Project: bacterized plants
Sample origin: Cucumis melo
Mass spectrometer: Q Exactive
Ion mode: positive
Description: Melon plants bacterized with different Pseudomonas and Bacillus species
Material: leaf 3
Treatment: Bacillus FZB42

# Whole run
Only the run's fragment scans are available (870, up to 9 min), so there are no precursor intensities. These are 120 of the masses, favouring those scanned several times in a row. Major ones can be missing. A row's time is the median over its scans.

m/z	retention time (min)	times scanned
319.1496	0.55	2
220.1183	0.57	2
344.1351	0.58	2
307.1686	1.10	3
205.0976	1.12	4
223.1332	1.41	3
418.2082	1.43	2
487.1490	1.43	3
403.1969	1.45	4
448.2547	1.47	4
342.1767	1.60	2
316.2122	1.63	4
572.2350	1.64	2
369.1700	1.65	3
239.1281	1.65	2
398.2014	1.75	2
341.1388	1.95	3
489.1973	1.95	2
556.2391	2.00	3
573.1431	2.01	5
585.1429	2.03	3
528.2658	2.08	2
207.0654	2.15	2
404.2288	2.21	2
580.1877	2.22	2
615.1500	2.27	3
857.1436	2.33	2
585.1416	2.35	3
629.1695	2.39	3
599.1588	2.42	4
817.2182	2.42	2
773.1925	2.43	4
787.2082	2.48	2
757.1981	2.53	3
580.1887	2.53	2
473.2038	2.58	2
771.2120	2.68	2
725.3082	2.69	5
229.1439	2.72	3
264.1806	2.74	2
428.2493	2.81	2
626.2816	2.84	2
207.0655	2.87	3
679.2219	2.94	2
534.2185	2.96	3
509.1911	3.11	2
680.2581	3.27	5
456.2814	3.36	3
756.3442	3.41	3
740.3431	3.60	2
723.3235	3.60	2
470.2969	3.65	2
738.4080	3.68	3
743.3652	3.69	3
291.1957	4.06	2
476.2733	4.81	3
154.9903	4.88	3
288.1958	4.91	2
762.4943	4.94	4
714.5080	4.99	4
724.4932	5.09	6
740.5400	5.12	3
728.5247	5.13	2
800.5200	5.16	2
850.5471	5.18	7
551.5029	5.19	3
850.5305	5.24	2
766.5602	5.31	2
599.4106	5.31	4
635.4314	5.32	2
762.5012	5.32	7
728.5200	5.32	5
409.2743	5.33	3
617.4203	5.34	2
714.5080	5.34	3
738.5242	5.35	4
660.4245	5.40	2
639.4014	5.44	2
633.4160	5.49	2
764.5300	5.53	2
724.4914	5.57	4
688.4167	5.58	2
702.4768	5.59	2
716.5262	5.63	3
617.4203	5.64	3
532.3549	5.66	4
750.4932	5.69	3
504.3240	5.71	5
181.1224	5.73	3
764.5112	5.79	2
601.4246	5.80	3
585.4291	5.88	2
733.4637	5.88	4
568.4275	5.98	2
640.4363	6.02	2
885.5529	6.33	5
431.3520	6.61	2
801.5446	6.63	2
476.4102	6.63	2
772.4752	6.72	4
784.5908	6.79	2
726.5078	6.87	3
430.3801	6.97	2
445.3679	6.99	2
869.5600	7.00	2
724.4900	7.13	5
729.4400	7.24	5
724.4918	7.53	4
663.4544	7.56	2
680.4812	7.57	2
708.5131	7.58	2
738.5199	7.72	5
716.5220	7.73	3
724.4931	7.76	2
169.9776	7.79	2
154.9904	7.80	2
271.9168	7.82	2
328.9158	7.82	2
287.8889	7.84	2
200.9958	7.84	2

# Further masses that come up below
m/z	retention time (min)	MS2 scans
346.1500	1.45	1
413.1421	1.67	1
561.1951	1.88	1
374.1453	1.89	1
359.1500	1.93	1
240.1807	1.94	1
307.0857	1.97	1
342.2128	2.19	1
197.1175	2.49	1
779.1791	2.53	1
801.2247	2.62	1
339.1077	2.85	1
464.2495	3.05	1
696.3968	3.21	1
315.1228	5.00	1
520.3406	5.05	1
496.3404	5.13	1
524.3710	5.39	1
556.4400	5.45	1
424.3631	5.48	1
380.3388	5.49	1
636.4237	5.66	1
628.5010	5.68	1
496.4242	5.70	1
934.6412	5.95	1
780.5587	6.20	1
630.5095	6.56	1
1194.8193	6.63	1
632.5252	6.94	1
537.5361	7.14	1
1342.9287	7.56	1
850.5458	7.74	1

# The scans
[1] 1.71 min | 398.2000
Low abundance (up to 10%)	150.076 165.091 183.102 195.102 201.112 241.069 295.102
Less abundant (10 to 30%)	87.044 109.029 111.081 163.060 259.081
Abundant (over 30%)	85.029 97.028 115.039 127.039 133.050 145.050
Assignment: [M+NH4]+ of C16H28O10; a weak lead is C=C(C)CCOC1OC(COC2OCC(O)C(O)C2O)C(O)C(O)C1O or something close to it. Likely class: Fatty Acyls.
Peak assignments:
  295.102: C11H19O9+
  201.112: C10H17O4+
  195.102: C11H15O3+
  183.102: C10H15O3+
  165.091: C10H13O2+
  163.060: C6H11O5+
  150.076: C5H12NO4+
  145.050: C6H9O4+
  133.050: C5H9O4+
  127.039: C6H7O3+
  115.039: C5H7O3+
  111.081: C7H11O+
  109.029: C6H5O2+
  97.028: C5H5O2+
  87.044: C4H7O2+
  85.029: C4H5O2+
Ranked candidates for C16H28O10 [M+NH4]+:
  C=C(C)CCOC1OC(COC2OCC(O)C(O)C2O)C(O)C(O)C1O: 8%
  C=C(C)CCOC1OC(COC2OC(CO)C(O)C2O)C(O)C(O)C1O: 5%
  CCC=CCOC1OC(COC2OCC(O)C(O)C2O)C(O)C(O)C1O: 5%
  not listed: 82%

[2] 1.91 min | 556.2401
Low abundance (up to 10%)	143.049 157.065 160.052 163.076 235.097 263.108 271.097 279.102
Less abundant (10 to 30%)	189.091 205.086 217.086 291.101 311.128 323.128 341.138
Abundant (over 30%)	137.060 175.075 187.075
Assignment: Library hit: OC1C(O)C(CO)OC(Oc2ccc(C3OCC(C(O)c4ccc(O)c(OC)c4)C3CO)cc2OC)C1O; C26H34O12; [M+NH4]+. Could also be Olivil 4'-O-glucoside (COc1cc(C2OCC(O)(Cc3ccc(OC4OC(CO)C(O)C(O)C4O)c(OC)c3)C2CO)ccc1O). (Lignan glycosides).
Peak assignments:
  291.101: C19H15O3+
  279.102: C18H15O3+
  271.097: C16H15O4+
  217.086: C13H13O3+
  205.086: C12H13O3+
  189.091: C12H13O2+
  187.075: C12H11O2+
  175.075: C11H11O2+
  163.076: C10H11O2+
  157.065: C11H9O+
  137.060: C8H9O2+

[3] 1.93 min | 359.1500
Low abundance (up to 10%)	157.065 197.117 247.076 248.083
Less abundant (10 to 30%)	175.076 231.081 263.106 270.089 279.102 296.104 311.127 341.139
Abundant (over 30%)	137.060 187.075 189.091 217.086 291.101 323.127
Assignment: C20H22O6, seen as [M+H]+. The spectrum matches pinoresinol, COc1cc(C2OCC3C(c4ccc(O)c(OC)c4)OCC23)ccc1O (MSI level 2). Belongs to Lignans, neolignans and related compounds / Furanoid lignans.
Peak assignments:
  341.139: C20H21O5+ loss of H2O
  323.127: C20H19O4+ loss of 2 H2O
  311.127: C19H19O4+ loss of CH4O2
  296.104: C18H16O4+•
  291.101: C19H15O3+
  279.102: C18H15O3+
  270.089: C16H14O4+•
  247.076: C17H11O2+
  231.081: C17H11O+
  217.086: C13H13O3+
  189.091: C12H13O2+
  187.075: C12H11O2+
  175.076: C11H11O2+
  157.065: C11H9O+
  137.060: C8H9O2+

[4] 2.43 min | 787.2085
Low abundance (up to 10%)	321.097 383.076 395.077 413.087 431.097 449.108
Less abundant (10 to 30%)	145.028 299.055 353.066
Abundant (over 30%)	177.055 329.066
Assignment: COc1cc(C=CC(=O)OCC2OC(OC3C(c4c(O)cc5oc(-c6ccc(O)c(O)c6)cc(=O)c5c4O)OC(CO)C(O)C3O)C(O)C(O)C2O)ccc1O or a close isomer (C37H38O19, [M+H]+). Likely class: Flavonoids.
Peak assignments:
  449.108: C21H21O11+
  431.097: C21H19O10+
  413.087: C21H17O9+
  395.077: C21H15O8+
  383.076: C20H15O8+
  353.066: C19H13O7+
  329.066: C17H13O7+
  321.097: C16H17O7+
  299.055: C16H11O6+
  177.055: C10H9O3+
  145.028: C9H5O2+
Ranked candidates for C37H38O19 [M+H]+:
  COc1cc(C=CC(=O)OCC2OC(OC3C(c4c(O)cc5oc(-c6ccc(O)c(O)c6)cc(=O)c5c4O)OC(CO)C(O)C3O)C(O)C(O)C2O)ccc1O: 19%
  7-O-(6-feruoylglucosyl)isoorientin, COc1cc(C=CC(=O)OCC2OC(Oc3cc4oc(-c5ccc(O)c(O)c5)cc(=O)c4c(O)c3C3OC(CO)C(O)C(O)C3O)C(O)C(O)C2O)ccc1O: 8%
  not listed: 73%

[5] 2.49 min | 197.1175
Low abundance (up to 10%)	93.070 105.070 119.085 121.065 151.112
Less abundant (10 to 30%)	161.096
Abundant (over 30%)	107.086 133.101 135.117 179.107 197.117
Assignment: Level 2: Loliolide | C11H16O3 | [M+H]+ | CC1(C)CC(O)CC2(C)OC(=O)C=C12. Belongs to Benzofurans.
Peak assignments:
  197.117: precursor
  179.107: C11H15O2+ loss of H2O
  161.096: C11H13O+ loss of 2 H2O
  151.112: C10H15O+ loss of CH2O2
  135.117: C10H15+ loss of CH2O3
  133.101: C10H13+ loss of CH2O2 + H2O
  121.065: C8H9O+ loss of C3H8O2
  119.085: C9H11+ loss of C2H6O3
  107.086: C8H11+ loss of C3H6O3
  105.070: C8H9+ loss of C3H8O3
  93.070: C7H9+

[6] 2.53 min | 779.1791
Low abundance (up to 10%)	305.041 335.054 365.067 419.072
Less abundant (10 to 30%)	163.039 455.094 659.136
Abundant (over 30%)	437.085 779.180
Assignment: [M+Na]+ of C36H36O18; a weak lead is Isovitexin 7-O-(6'''-caffeoyl)-glucopyranoside, O=C(C=Cc1ccc(O)c(O)c1)OCC1OC(Oc2cc3oc(-c4ccc(O)cc4)cc(=O)c3c(O)c2C2OC(CO)C(O)C(O)C2O)C(O)C(O)C1O or something close to it. Likely class: Flavonoids.
Peak assignments:
  779.180: precursor
  659.136: C32H28NaO14+
  455.094: C21H20NaO10+
  437.085: C21H18NaO9+
  419.072: C21H16NaO8+
  365.067: C20H13O7+
  335.054: C19H11O6+
  305.041: C16H10NaO5+
  163.039: C9H7O3+
Ranked candidates for C36H36O18 [M+Na]+:
  Isovitexin 7-O-(6'''-caffeoyl)-glucopyranoside, O=C(C=Cc1ccc(O)c(O)c1)OCC1OC(Oc2cc3oc(-c4ccc(O)cc4)cc(=O)c3c(O)c2C2OC(CO)C(O)C(O)C2O)C(O)C(O)C1O: 13%
  O=C(C=Cc1ccc(O)c(O)c1)OCC1OC(OC2C(c3c(O)cc4oc(-c5ccc(O)cc5)cc(=O)c4c3O)OC(CO)C(O)C2O)C(O)C(O)C1O: 6%
  not listed: 81%

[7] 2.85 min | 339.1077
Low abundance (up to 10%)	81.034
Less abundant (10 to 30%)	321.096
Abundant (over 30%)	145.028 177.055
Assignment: [M+H-H2O]+ of C16H20O9; a weak lead is HY-N2723, COc1cc(C=CC(=O)OCC2OC(O)C(O)C(O)C2O)ccc1O or something close to it. Likely class: Cinnamic acids and derivatives.
Peak assignments:
  321.096: C16H17O7+ loss of H2O
  177.055: C10H9O3+
  145.028: C9H5O2+
  81.034: C5H5O+
Ranked candidates for C16H20O9 [M+H-H2O]+:
  HY-N2723, COc1cc(C=CC(=O)OCC2OC(O)C(O)C(O)C2O)ccc1O: 19%
  Feruloyl Hexoside, COc1cc(C=CC(=O)OC2OC(CO)C(O)C(O)C2O)ccc1O: 14%
  not listed: 67%

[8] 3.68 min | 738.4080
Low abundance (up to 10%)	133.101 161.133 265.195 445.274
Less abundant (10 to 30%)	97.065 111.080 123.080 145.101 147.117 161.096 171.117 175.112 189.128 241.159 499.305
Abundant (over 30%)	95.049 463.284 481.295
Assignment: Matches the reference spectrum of Cucurbitacin B 2-O-beta-D-glucoside. Formula C38H56O13, ion [M+NH4]+, structure CC12C(=O)CC3(C)C(C(C)(O)C(=O)C=CC(C)(C)OC(C)=O)C(O)CC3(C)C1CC=C1C2CC(OC2OC(CO)C(O)C(O)C2O)C(=O)C1(C)C. Stereochemistry is not determined. Compound class: Steroids and steroid derivatives.
Peak assignments:
  481.295: C30H41O5+
  265.195: C20H25+
  241.159: C17H21O+
  189.128: C13H17O+
  175.112: C12H15O+
  171.117: C13H15+
  161.133: C12H17+
  161.096: C11H13O+
  147.117: C11H15+
  145.101: C11H13+
  133.101: C10H13+
  123.080: C8H11O+
  111.080: C7H11O+
  97.065: C6H9O+
  95.049: C6H7O+

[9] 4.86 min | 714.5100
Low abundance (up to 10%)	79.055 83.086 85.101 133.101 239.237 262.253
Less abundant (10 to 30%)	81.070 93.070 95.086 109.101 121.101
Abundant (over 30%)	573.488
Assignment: Lipid: PE 34:3 (C39H72NO8P, [M+H]+).
Peak assignments:
  573.488: C37H65O4+
  262.253: C18H32N+
  239.237: C16H31O+
  133.101: C10H13+
  121.101: C9H13+
  109.101: C8H13+
  95.086: C7H11+
  93.070: C7H9+
  85.101: C6H13+
  83.086: C6H11+
  81.070: C6H9+
  79.055: C6H7+

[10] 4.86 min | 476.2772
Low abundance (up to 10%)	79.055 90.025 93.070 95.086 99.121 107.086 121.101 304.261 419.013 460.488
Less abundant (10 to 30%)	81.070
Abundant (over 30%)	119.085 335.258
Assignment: Lipid: LPE 18:3 (C23H42NO7P, [M+H]+).
Peak assignments:
  335.258: C21H35O3+
  121.101: C9H13+
  119.085: C9H11+
  107.086: C8H11+
  95.086: C7H11+
  93.070: C7H9+
  81.070: C6H9+
  79.055: C6H7+

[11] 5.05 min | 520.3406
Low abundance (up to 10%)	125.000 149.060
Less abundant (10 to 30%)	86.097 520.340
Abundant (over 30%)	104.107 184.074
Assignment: lysophosphatidylcholine; LPC 18:2; C26H50NO7P; [M+H]+.
Peak assignments:
  520.340: precursor
  184.074: C5H15NO4P+
  149.060: C9H9O2+
  125.000: C2H6O4P+
  104.107: C5H14NO+
  86.097: C5H12N+

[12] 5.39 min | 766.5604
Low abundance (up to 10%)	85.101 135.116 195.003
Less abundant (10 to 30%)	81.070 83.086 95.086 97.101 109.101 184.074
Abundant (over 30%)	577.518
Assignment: Fragments are those of a phosphatidylglycerol (or its isomer BMP). Mass fits PG 34:1, C40H77O10P, as [M+NH4]+. Only the total of carbons and double bonds is known.
Peak assignments:
  577.518: C37H69O4+
  135.116: C10H15+
  109.101: C8H13+
  97.101: C7H13+
  95.086: C7H11+
  85.101: C6H13+
  83.086: C6H11+
  81.070: C6H9+

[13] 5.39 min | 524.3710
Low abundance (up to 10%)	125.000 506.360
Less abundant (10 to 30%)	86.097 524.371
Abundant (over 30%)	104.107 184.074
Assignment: Lipid: LPC 18:0 (C26H54NO7P, [M+H]+).
Peak assignments:
  524.371: precursor
  506.360: C26H53NO6P+ loss of H2O
  184.074: C5H15NO4P+
  125.000: C2H6O4P+
  104.107: C5H14NO+
  86.097: C5H12N+

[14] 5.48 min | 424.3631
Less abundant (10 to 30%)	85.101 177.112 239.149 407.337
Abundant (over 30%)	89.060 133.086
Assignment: [M+NH4]+ of C22H46O6; probably Laureth-5, CCCCCCCCCCCCOCCOCCOCCOCCOCCO or a near isomer. Likely class: Organooxygen compounds.
Peak assignments:
  407.337: C22H47O6+ loss of NH3
  239.149: C10H23O6+
  85.101: C6H13+

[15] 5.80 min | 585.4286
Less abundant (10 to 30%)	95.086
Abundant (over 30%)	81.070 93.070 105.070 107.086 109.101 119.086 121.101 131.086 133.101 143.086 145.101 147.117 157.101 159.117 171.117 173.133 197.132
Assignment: [M+H]+ of Antheraxanthin (C40H56O3); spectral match. CC(C=CC=C(C)C=CC1=C(C)CC(O)CC1(C)C)=CC=CC=C(C)C=CC=C(C)C=CC12OC1(C)CC(O)CC2(C)C. (Lipids and lipid-like molecules / Prenol lipids).
Peak assignments:
  197.132: C15H17+
  173.133: C13H17+
  171.117: C13H15+
  159.117: C12H15+
  157.101: C12H13+
  147.117: C11H15+
  145.101: C11H13+
  143.086: C11H11+
  133.101: C10H13+
  131.086: C10H11+
  121.101: C9H13+
  119.086: C9H11+
  109.101: C8H13+
  107.086: C8H11+
  105.070: C8H9+
  95.086: C7H11+
  93.070: C7H9+

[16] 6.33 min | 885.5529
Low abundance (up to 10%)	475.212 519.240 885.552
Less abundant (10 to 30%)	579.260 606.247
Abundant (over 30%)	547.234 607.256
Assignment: [M+H]+ of C55H72N4O6; a weak lead is Pheophytin-b, C=Cc1c(C)c2cc3nc(c4c5[nH]c(cc6nc(cc1[nH]2)C(C=O)=C6CC)c(C)c5C(=O)C4C(=O)OC)C(CCC(=O)OCC=C(C)CCCC(C)CCCC(C)CCCC(C)C)C3C or something close to it. Likely class: Tetrapyrroles and derivatives.
Peak assignments:
  885.552: precursor
  607.256: C35H35N4O6+
  606.247: C35H34N4O6+•
  579.260: C34H35N4O5+
  547.234: C33H31N4O4+
  519.240: C32H31N4O3+

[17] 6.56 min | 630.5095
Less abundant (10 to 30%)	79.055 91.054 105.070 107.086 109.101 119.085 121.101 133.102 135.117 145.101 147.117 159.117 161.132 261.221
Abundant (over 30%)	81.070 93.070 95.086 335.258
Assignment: diacylglycerol; DG 18:3_18:3; C39H64O5; [M+NH4]+.
Peak assignments:
  335.258: C21H35O3+
  261.221: C18H29O+
  161.132: C12H17+
  159.117: C12H15+
  147.117: C11H15+
  145.101: C11H13+
  135.117: C10H15+
  133.102: C10H13+
  121.101: C9H13+
  119.085: C9H11+
  109.101: C8H13+
  107.086: C8H11+
  105.070: C8H9+
  95.086: C7H11+
  93.070: C7H9+
  91.054: C7H7+
  81.070: C6H9+
  79.055: C6H7+

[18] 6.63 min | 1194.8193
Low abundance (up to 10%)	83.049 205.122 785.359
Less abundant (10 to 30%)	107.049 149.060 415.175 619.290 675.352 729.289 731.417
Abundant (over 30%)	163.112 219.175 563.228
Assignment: Likely Antioxidant 1010, CC(C)(C)c1cc(CCC(=O)OCC(COC(=O)CCc2cc(C(C)(C)C)c(O)c(C(C)(C)C)c2)(COC(=O)CCc2cc(C(C)(C)C)c(O)c(C(C)(C)C)c2)COC(=O)CCc2cc(C(C)(C)C)c(O)c(C(C)(C)C)c2)cc(C(C)(C)C)c1O (C73H108O12, [M+NH4]+).
Peak assignments:
  731.417: C44H59O9+
  729.289: C41H45O12+
  675.352: C40H51O9+
  415.175: C23H27O7+
  219.175: C15H23O+ from *Cc1cc(C(C)(C)C)c(O)c(C(C)(C)C)c1
  205.122: C13H17O2+
  163.112: C11H15O+
  149.060: C9H9O2+
  107.049: C7H7O+ hydroxybenzyl
  83.049: C5H7O+
Ranked candidates for C73H108O12 [M+NH4]+:
  Antioxidant 1010, CC(C)(C)c1cc(CCC(=O)OCC(COC(=O)CCc2cc(C(C)(C)C)c(O)c(C(C)(C)C)c2)(COC(=O)CCc2cc(C(C)(C)C)c(O)c(C(C)(C)C)c2)COC(=O)CCc2cc(C(C)(C)C)c(O)c(C(C)(C)C)c2)cc(C(C)(C)C)c1O: 85%
  not listed: 15%

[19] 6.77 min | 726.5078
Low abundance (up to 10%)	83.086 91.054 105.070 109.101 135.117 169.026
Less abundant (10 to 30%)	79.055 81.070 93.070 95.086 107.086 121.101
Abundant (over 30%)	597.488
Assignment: [M+NH4]+ of C40H69O8P; a weak lead is CCC=CCC=CCC=CCCCCCCCC(=O)OC(COC(=O)CCCCCCCC=CCC=CCCCCC)COP(=O)(O)OC or something close to it. Likely class: Glycerophospholipids.
Peak assignments:
  169.026: C4H10O5P+
  135.117: C10H15+
  121.101: C9H13+
  109.101: C8H13+
  107.086: C8H11+
  105.070: C8H9+
  95.086: C7H11+
  93.070: C7H9+
  91.054: C7H7+
  83.086: C6H11+
  81.070: C6H9+
  79.055: C6H7+

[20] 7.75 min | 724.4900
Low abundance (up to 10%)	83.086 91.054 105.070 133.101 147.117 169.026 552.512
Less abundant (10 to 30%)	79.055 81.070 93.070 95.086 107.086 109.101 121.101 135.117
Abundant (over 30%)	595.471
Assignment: [M+NH4]+ of C40H67O8P; probably CCC=CCC=CCC=CCCCCCCCC(=O)OCC(COP(=O)(O)OC)OC(=O)CCCCCCCC=CCC=CCC=CCC or a near isomer.
Peak assignments:
  169.026: C4H10O5P+
  147.117: C11H15+
  135.117: C10H15+
  133.101: C10H13+
  121.101: C9H13+
  109.101: C8H13+
  107.086: C8H11+
  105.070: C8H9+
  95.086: C7H11+
  93.070: C7H9+
  91.054: C7H7+
  83.086: C6H11+
  81.070: C6H9+
  79.055: C6H7+

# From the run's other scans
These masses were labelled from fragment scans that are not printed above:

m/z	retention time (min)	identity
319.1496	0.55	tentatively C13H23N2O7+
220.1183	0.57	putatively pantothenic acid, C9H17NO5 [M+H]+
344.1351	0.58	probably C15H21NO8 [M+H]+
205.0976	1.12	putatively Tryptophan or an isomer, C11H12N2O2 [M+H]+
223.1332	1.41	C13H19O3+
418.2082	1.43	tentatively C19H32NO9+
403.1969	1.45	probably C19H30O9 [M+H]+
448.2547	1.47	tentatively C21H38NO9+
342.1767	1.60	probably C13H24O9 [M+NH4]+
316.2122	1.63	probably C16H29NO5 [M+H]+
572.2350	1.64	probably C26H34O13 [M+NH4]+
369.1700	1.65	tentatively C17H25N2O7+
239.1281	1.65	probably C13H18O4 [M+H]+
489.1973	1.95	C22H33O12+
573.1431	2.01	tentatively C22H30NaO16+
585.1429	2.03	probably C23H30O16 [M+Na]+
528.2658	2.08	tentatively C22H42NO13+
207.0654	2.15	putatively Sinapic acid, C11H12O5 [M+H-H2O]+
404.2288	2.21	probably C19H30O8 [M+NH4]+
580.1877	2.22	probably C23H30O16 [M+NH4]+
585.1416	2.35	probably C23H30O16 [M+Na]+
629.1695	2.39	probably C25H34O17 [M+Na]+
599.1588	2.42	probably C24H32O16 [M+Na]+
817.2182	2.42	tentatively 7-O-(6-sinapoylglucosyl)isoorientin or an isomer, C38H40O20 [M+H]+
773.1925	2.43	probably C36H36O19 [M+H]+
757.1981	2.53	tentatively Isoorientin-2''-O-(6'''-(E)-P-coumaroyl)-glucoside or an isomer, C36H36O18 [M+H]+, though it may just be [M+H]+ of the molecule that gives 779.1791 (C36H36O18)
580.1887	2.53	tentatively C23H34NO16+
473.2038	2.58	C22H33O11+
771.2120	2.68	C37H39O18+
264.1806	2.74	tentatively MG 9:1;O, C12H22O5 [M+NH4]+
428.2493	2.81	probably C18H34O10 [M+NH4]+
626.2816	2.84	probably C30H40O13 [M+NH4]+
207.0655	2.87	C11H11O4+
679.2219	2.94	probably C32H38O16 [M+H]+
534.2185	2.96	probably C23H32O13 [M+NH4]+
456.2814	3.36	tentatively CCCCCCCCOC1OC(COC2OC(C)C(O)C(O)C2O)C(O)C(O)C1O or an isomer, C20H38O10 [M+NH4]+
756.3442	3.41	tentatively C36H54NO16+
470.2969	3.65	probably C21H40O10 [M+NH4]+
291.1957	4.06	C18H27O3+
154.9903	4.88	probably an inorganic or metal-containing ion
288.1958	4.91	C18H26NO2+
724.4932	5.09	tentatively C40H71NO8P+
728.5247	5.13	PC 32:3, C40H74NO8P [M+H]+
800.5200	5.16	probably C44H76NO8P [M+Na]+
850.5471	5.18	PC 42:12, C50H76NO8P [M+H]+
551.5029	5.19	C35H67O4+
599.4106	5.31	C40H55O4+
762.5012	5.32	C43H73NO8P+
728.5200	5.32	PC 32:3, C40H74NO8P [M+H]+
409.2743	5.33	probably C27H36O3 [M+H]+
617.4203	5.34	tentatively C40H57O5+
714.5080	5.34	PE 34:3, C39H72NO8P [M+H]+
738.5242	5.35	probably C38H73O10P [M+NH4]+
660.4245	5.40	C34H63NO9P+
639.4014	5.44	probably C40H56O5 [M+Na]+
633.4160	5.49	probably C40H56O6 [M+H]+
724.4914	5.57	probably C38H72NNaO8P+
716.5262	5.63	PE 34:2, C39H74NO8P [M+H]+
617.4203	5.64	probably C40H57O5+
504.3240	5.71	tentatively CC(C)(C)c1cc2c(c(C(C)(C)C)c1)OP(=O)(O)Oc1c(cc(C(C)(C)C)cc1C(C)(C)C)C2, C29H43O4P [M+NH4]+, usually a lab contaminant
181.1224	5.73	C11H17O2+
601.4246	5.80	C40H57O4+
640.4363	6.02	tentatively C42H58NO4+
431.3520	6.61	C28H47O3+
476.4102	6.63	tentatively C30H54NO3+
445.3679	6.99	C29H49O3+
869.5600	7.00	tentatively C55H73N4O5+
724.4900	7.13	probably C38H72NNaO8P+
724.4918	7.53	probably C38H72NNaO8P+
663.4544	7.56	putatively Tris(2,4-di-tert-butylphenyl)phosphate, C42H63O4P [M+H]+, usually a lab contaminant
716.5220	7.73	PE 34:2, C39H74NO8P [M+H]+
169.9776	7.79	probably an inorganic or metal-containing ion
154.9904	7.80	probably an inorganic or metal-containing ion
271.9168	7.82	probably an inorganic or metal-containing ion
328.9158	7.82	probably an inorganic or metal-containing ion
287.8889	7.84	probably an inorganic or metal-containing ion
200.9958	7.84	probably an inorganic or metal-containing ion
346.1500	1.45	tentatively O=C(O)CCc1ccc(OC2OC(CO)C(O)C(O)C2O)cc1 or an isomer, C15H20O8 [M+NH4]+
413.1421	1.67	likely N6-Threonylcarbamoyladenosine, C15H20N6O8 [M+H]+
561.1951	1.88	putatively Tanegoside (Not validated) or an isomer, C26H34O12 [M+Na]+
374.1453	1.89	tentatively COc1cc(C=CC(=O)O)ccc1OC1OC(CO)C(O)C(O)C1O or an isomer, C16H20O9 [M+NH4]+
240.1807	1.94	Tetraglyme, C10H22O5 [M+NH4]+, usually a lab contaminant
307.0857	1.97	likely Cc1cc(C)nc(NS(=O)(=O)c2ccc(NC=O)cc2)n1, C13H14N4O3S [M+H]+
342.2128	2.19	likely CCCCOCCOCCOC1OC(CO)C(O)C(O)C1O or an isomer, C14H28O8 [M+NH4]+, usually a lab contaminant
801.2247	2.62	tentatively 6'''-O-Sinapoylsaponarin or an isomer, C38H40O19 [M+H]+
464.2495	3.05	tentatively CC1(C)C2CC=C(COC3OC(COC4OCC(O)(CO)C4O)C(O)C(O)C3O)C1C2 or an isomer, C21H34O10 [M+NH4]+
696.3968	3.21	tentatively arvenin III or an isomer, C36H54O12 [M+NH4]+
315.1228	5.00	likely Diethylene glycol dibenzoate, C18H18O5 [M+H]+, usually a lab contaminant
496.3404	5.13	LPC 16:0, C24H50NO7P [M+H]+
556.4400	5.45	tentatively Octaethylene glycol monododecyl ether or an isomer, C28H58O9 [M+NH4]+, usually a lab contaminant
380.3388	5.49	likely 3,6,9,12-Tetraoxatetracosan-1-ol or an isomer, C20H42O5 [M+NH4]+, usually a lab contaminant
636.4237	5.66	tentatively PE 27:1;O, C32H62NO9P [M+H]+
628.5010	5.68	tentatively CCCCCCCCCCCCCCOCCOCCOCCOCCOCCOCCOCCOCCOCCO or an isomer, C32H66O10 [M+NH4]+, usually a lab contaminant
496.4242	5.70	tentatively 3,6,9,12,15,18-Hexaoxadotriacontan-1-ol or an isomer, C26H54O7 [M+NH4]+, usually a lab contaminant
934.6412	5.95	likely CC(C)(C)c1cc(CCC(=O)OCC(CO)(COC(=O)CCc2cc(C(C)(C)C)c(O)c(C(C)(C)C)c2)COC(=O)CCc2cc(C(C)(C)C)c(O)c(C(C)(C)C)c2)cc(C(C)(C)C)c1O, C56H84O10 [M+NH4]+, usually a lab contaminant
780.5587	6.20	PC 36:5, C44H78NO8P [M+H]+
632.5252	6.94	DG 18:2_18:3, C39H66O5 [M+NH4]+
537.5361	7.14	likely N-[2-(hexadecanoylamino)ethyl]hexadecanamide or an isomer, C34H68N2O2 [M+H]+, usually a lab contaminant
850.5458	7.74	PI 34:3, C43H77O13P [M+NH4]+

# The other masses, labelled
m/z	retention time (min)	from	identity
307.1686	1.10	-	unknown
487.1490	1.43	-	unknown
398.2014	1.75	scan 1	tentatively C=C(C)CCOC1OC(COC2OCC(O)C(O)C2O)C(O)C(O)C1O or an isomer, C16H28O10 [M+NH4]+
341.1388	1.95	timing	probably [M+H-H2O]+ of the molecule that gives 359.1500 (putatively pinoresinol)
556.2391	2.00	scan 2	putatively COc1cc(C(O)C2COC(c3ccc(OC4OC(CO)C(O)C(O)C4O)c(OC)c3)C2CO)ccc1O or an isomer, C26H34O12 [M+NH4]+
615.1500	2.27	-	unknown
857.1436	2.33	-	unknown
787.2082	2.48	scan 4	COc1cc(C=CC(=O)OCC2OC(OC3C(c4c(O)cc5oc(-c6ccc(O)c(O)c6)cc(=O)c5c4O)OC(CO)C(O)C3O)C(O)C(O)C2O)ccc1O or an isomer, C37H38O19 [M+H]+
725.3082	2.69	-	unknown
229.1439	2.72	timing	probably [M+H-H2O]+ of the molecule that gives 264.1806 (tentatively MG 9:1;O)
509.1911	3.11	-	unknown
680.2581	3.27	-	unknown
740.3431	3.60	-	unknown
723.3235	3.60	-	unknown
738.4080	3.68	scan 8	putatively Cucurbitacin B 2-O-beta-D-glucoside or an isomer, C38H56O13 [M+NH4]+
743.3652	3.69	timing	probably [M+Na]+ of the molecule that gives 738.4080 (putatively Cucurbitacin B 2-O-beta-D-glucoside or an isomer)
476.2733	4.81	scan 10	LPE 18:3, C23H42NO7P [M+H]+
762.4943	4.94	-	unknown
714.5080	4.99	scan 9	PE 34:3, C39H72NO8P [M+H]+
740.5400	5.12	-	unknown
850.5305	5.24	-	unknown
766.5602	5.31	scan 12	PG 34:1 or its isomer BMP, C40H77O10P [M+NH4]+
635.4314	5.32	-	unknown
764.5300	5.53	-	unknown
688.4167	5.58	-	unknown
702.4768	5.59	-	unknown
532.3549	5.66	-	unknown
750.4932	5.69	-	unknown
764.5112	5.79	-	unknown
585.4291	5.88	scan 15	putatively Antheraxanthin, C40H56O3 [M+H]+
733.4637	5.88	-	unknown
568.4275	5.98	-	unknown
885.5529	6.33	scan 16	tentatively Pheophytin-b or an isomer, C55H72N4O6 [M+H]+
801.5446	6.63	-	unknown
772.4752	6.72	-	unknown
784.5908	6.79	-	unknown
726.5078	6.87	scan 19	tentatively CCC=CCC=CCC=CCCCCCCCC(=O)OC(COC(=O)CCCCCCCC=CCC=CCCCCC)COP(=O)(O)OC or an isomer, C40H69O8P [M+NH4]+
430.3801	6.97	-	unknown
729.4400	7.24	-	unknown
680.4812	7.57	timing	probably [M+NH4]+ of the molecule that gives 663.4544 (putatively Tris(2,4-di-tert-butylphenyl)phosphate), usually a lab contaminant
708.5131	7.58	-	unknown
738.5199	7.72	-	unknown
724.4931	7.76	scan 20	likely CCC=CCC=CCC=CCCCCCCCC(=O)OCC(COP(=O)(O)OC)OC(=O)CCCCCCCC=CCC=CCC=CCC or an isomer, C40H67O8P [M+NH4]+
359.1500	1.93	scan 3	putatively pinoresinol, C20H22O6 [M+H]+
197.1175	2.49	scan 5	putatively Loliolide, C11H16O3 [M+H]+
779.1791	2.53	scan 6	tentatively Isovitexin 7-O-(6'''-caffeoyl)-glucopyranoside or an isomer, C36H36O18 [M+Na]+
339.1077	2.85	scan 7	tentatively HY-N2723 or an isomer, C16H20O9 [M+H-H2O]+
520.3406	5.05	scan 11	LPC 18:2, C26H50NO7P [M+H]+
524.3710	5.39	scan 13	LPC 18:0, C26H54NO7P [M+H]+
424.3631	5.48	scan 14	likely Laureth-5 or an isomer, C22H46O6 [M+NH4]+, usually a lab contaminant
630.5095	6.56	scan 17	DG 18:3_18:3, C39H64O5 [M+NH4]+
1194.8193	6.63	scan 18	likely Antioxidant 1010, C73H108O12 [M+NH4]+, usually a lab contaminant
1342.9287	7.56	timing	probably [2M+NH4]+ of the molecule that gives 663.4544 (putatively Tris(2,4-di-tert-butylphenyl)phosphate), usually a lab contaminant

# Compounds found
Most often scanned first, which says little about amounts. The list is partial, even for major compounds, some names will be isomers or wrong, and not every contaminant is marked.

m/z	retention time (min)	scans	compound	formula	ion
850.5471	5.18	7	PC 42:12	C50H76NO8P	[M+H]+
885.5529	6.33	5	tentatively Pheophytin-b or an isomer	C55H72N4O6	[M+H]+
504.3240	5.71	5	tentatively CC(C)(C)c1cc2c(c(C(C)(C)C)c1)OP(=O)(O)Oc1c(cc(C(C)(C)C)cc1C(C)(C)C)C2, usually a lab contaminant	C29H43O4P	[M+NH4]+
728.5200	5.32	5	PC 32:3	C40H74NO8P	[M+H]+
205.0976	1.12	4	putatively Tryptophan or an isomer	C11H12N2O2	[M+H]+
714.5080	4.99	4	PE 34:3	C39H72NO8P	[M+H]+
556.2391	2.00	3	putatively COc1cc(C(O)C2COC(c3ccc(OC4OC(CO)C(O)C(O)C4O)c(OC)c3)C2CO)ccc1O or an isomer	C26H34O12	[M+NH4]+
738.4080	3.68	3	putatively Cucurbitacin B 2-O-beta-D-glucoside or an isomer	C38H56O13	[M+NH4]+
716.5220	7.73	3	PE 34:2	C39H74NO8P	[M+H]+
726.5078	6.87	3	tentatively CCC=CCC=CCC=CCCCCCCCC(=O)OC(COC(=O)CCCCCCCC=CCC=CCCCCC)COP(=O)(O)OC or an isomer	C40H69O8P	[M+NH4]+
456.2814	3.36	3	tentatively CCCCCCCCOC1OC(COC2OC(C)C(O)C(O)C2O)C(O)C(O)C1O or an isomer	C20H38O10	[M+NH4]+
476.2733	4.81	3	LPE 18:3	C23H42NO7P	[M+H]+
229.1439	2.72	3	tentatively MG 9:1;O	C12H22O5	probably [M+H-H2O]+
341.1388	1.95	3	putatively pinoresinol	C20H22O6	probably [M+H-H2O]+
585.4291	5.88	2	putatively Antheraxanthin	C40H56O3	[M+H]+
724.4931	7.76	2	likely CCC=CCC=CCC=CCCCCCCCC(=O)OCC(COP(=O)(O)OC)OC(=O)CCCCCCCC=CCC=CCC=CCC or an isomer	C40H67O8P	[M+NH4]+
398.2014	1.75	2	tentatively C=C(C)CCOC1OC(COC2OCC(O)C(O)C2O)C(O)C(O)C1O or an isomer	C16H28O10	[M+NH4]+
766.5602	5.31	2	PG 34:1 or its isomer BMP	C40H77O10P	[M+NH4]+
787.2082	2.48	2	COc1cc(C=CC(=O)OCC2OC(OC3C(c4c(O)cc5oc(-c6ccc(O)c(O)c6)cc(=O)c5c4O)OC(CO)C(O)C3O)C(O)C(O)C2O)ccc1O or an isomer	C37H38O19	[M+H]+
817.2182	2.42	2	tentatively 7-O-(6-sinapoylglucosyl)isoorientin or an isomer	C38H40O20	[M+H]+
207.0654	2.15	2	putatively Sinapic acid	C11H12O5	[M+H-H2O]+
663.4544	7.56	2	putatively Tris(2,4-di-tert-butylphenyl)phosphate, usually a lab contaminant	C42H63O4P	[M+H]+
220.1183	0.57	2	putatively pantothenic acid	C9H17NO5	[M+H]+
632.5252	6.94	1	DG 18:2_18:3	C39H66O5	[M+NH4]+
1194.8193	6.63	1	likely Antioxidant 1010, usually a lab contaminant	C73H108O12	[M+NH4]+
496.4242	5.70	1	tentatively 3,6,9,12,15,18-Hexaoxadotriacontan-1-ol or an isomer, usually a lab contaminant	C26H54O7	[M+NH4]+
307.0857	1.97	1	likely Cc1cc(C)nc(NS(=O)(=O)c2ccc(NC=O)cc2)n1	C13H14N4O3S	[M+H]+
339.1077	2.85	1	tentatively HY-N2723 or an isomer	C16H20O9	[M+H-H2O]+
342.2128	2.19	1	likely CCCCOCCOCCOC1OC(CO)C(O)C(O)C1O or an isomer, usually a lab contaminant	C14H28O8	[M+NH4]+
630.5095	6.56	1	DG 18:3_18:3	C39H64O5	[M+NH4]+
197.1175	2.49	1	putatively Loliolide	C11H16O3	[M+H]+
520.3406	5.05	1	LPC 18:2	C26H50NO7P	[M+H]+
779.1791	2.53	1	tentatively Isovitexin 7-O-(6'''-caffeoyl)-glucopyranoside or an isomer	C36H36O18	[M+Na]+
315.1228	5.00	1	likely Diethylene glycol dibenzoate, usually a lab contaminant	C18H18O5	[M+H]+
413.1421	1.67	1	likely N6-Threonylcarbamoyladenosine	C15H20N6O8	[M+H]+
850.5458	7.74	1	PI 34:3	C43H77O13P	[M+NH4]+
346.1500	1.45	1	tentatively O=C(O)CCc1ccc(OC2OC(CO)C(O)C(O)C2O)cc1 or an isomer	C15H20O8	[M+NH4]+
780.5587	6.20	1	PC 36:5	C44H78NO8P	[M+H]+
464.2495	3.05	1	tentatively CC1(C)C2CC=C(COC3OC(COC4OCC(O)(CO)C4O)C(O)C(O)C3O)C1C2 or an isomer	C21H34O10	[M+NH4]+
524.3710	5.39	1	LPC 18:0	C26H54NO7P	[M+H]+
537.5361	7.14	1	likely N-[2-(hexadecanoylamino)ethyl]hexadecanamide or an isomer, usually a lab contaminant	C34H68N2O2	[M+H]+
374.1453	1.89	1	tentatively COc1cc(C=CC(=O)O)ccc1OC1OC(CO)C(O)C(O)C1O or an isomer	C16H20O9	[M+NH4]+
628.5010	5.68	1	tentatively CCCCCCCCCCCCCCOCCOCCOCCOCCOCCOCCOCCOCCOCCO or an isomer, usually a lab contaminant	C32H66O10	[M+NH4]+
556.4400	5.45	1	tentatively Octaethylene glycol monododecyl ether or an isomer, usually a lab contaminant	C28H58O9	[M+NH4]+
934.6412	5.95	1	likely CC(C)(C)c1cc(CCC(=O)OCC(CO)(COC(=O)CCc2cc(C(C)(C)C)c(O)c(C(C)(C)C)c2)COC(=O)CCc2cc(C(C)(C)C)c(O)c(C(C)(C)C)c2)cc(C(C)(C)C)c1O, usually a lab contaminant	C56H84O10	[M+NH4]+
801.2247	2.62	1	tentatively 6'''-O-Sinapoylsaponarin or an isomer	C38H40O19	[M+H]+
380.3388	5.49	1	likely 3,6,9,12-Tetraoxatetracosan-1-ol or an isomer, usually a lab contaminant	C20H42O5	[M+NH4]+
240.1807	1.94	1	Tetraglyme, usually a lab contaminant	C10H22O5	[M+NH4]+
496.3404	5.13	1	LPC 16:0	C24H50NO7P	[M+H]+
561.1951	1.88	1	putatively Tanegoside (Not validated) or an isomer	C26H34O12	[M+Na]+
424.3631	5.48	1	likely Laureth-5 or an isomer, usually a lab contaminant	C22H46O6	[M+NH4]+
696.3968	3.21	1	tentatively arvenin III or an isomer	C36H54O12	[M+NH4]+
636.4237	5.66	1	tentatively PE 27:1;O	C32H62NO9P	[M+H]+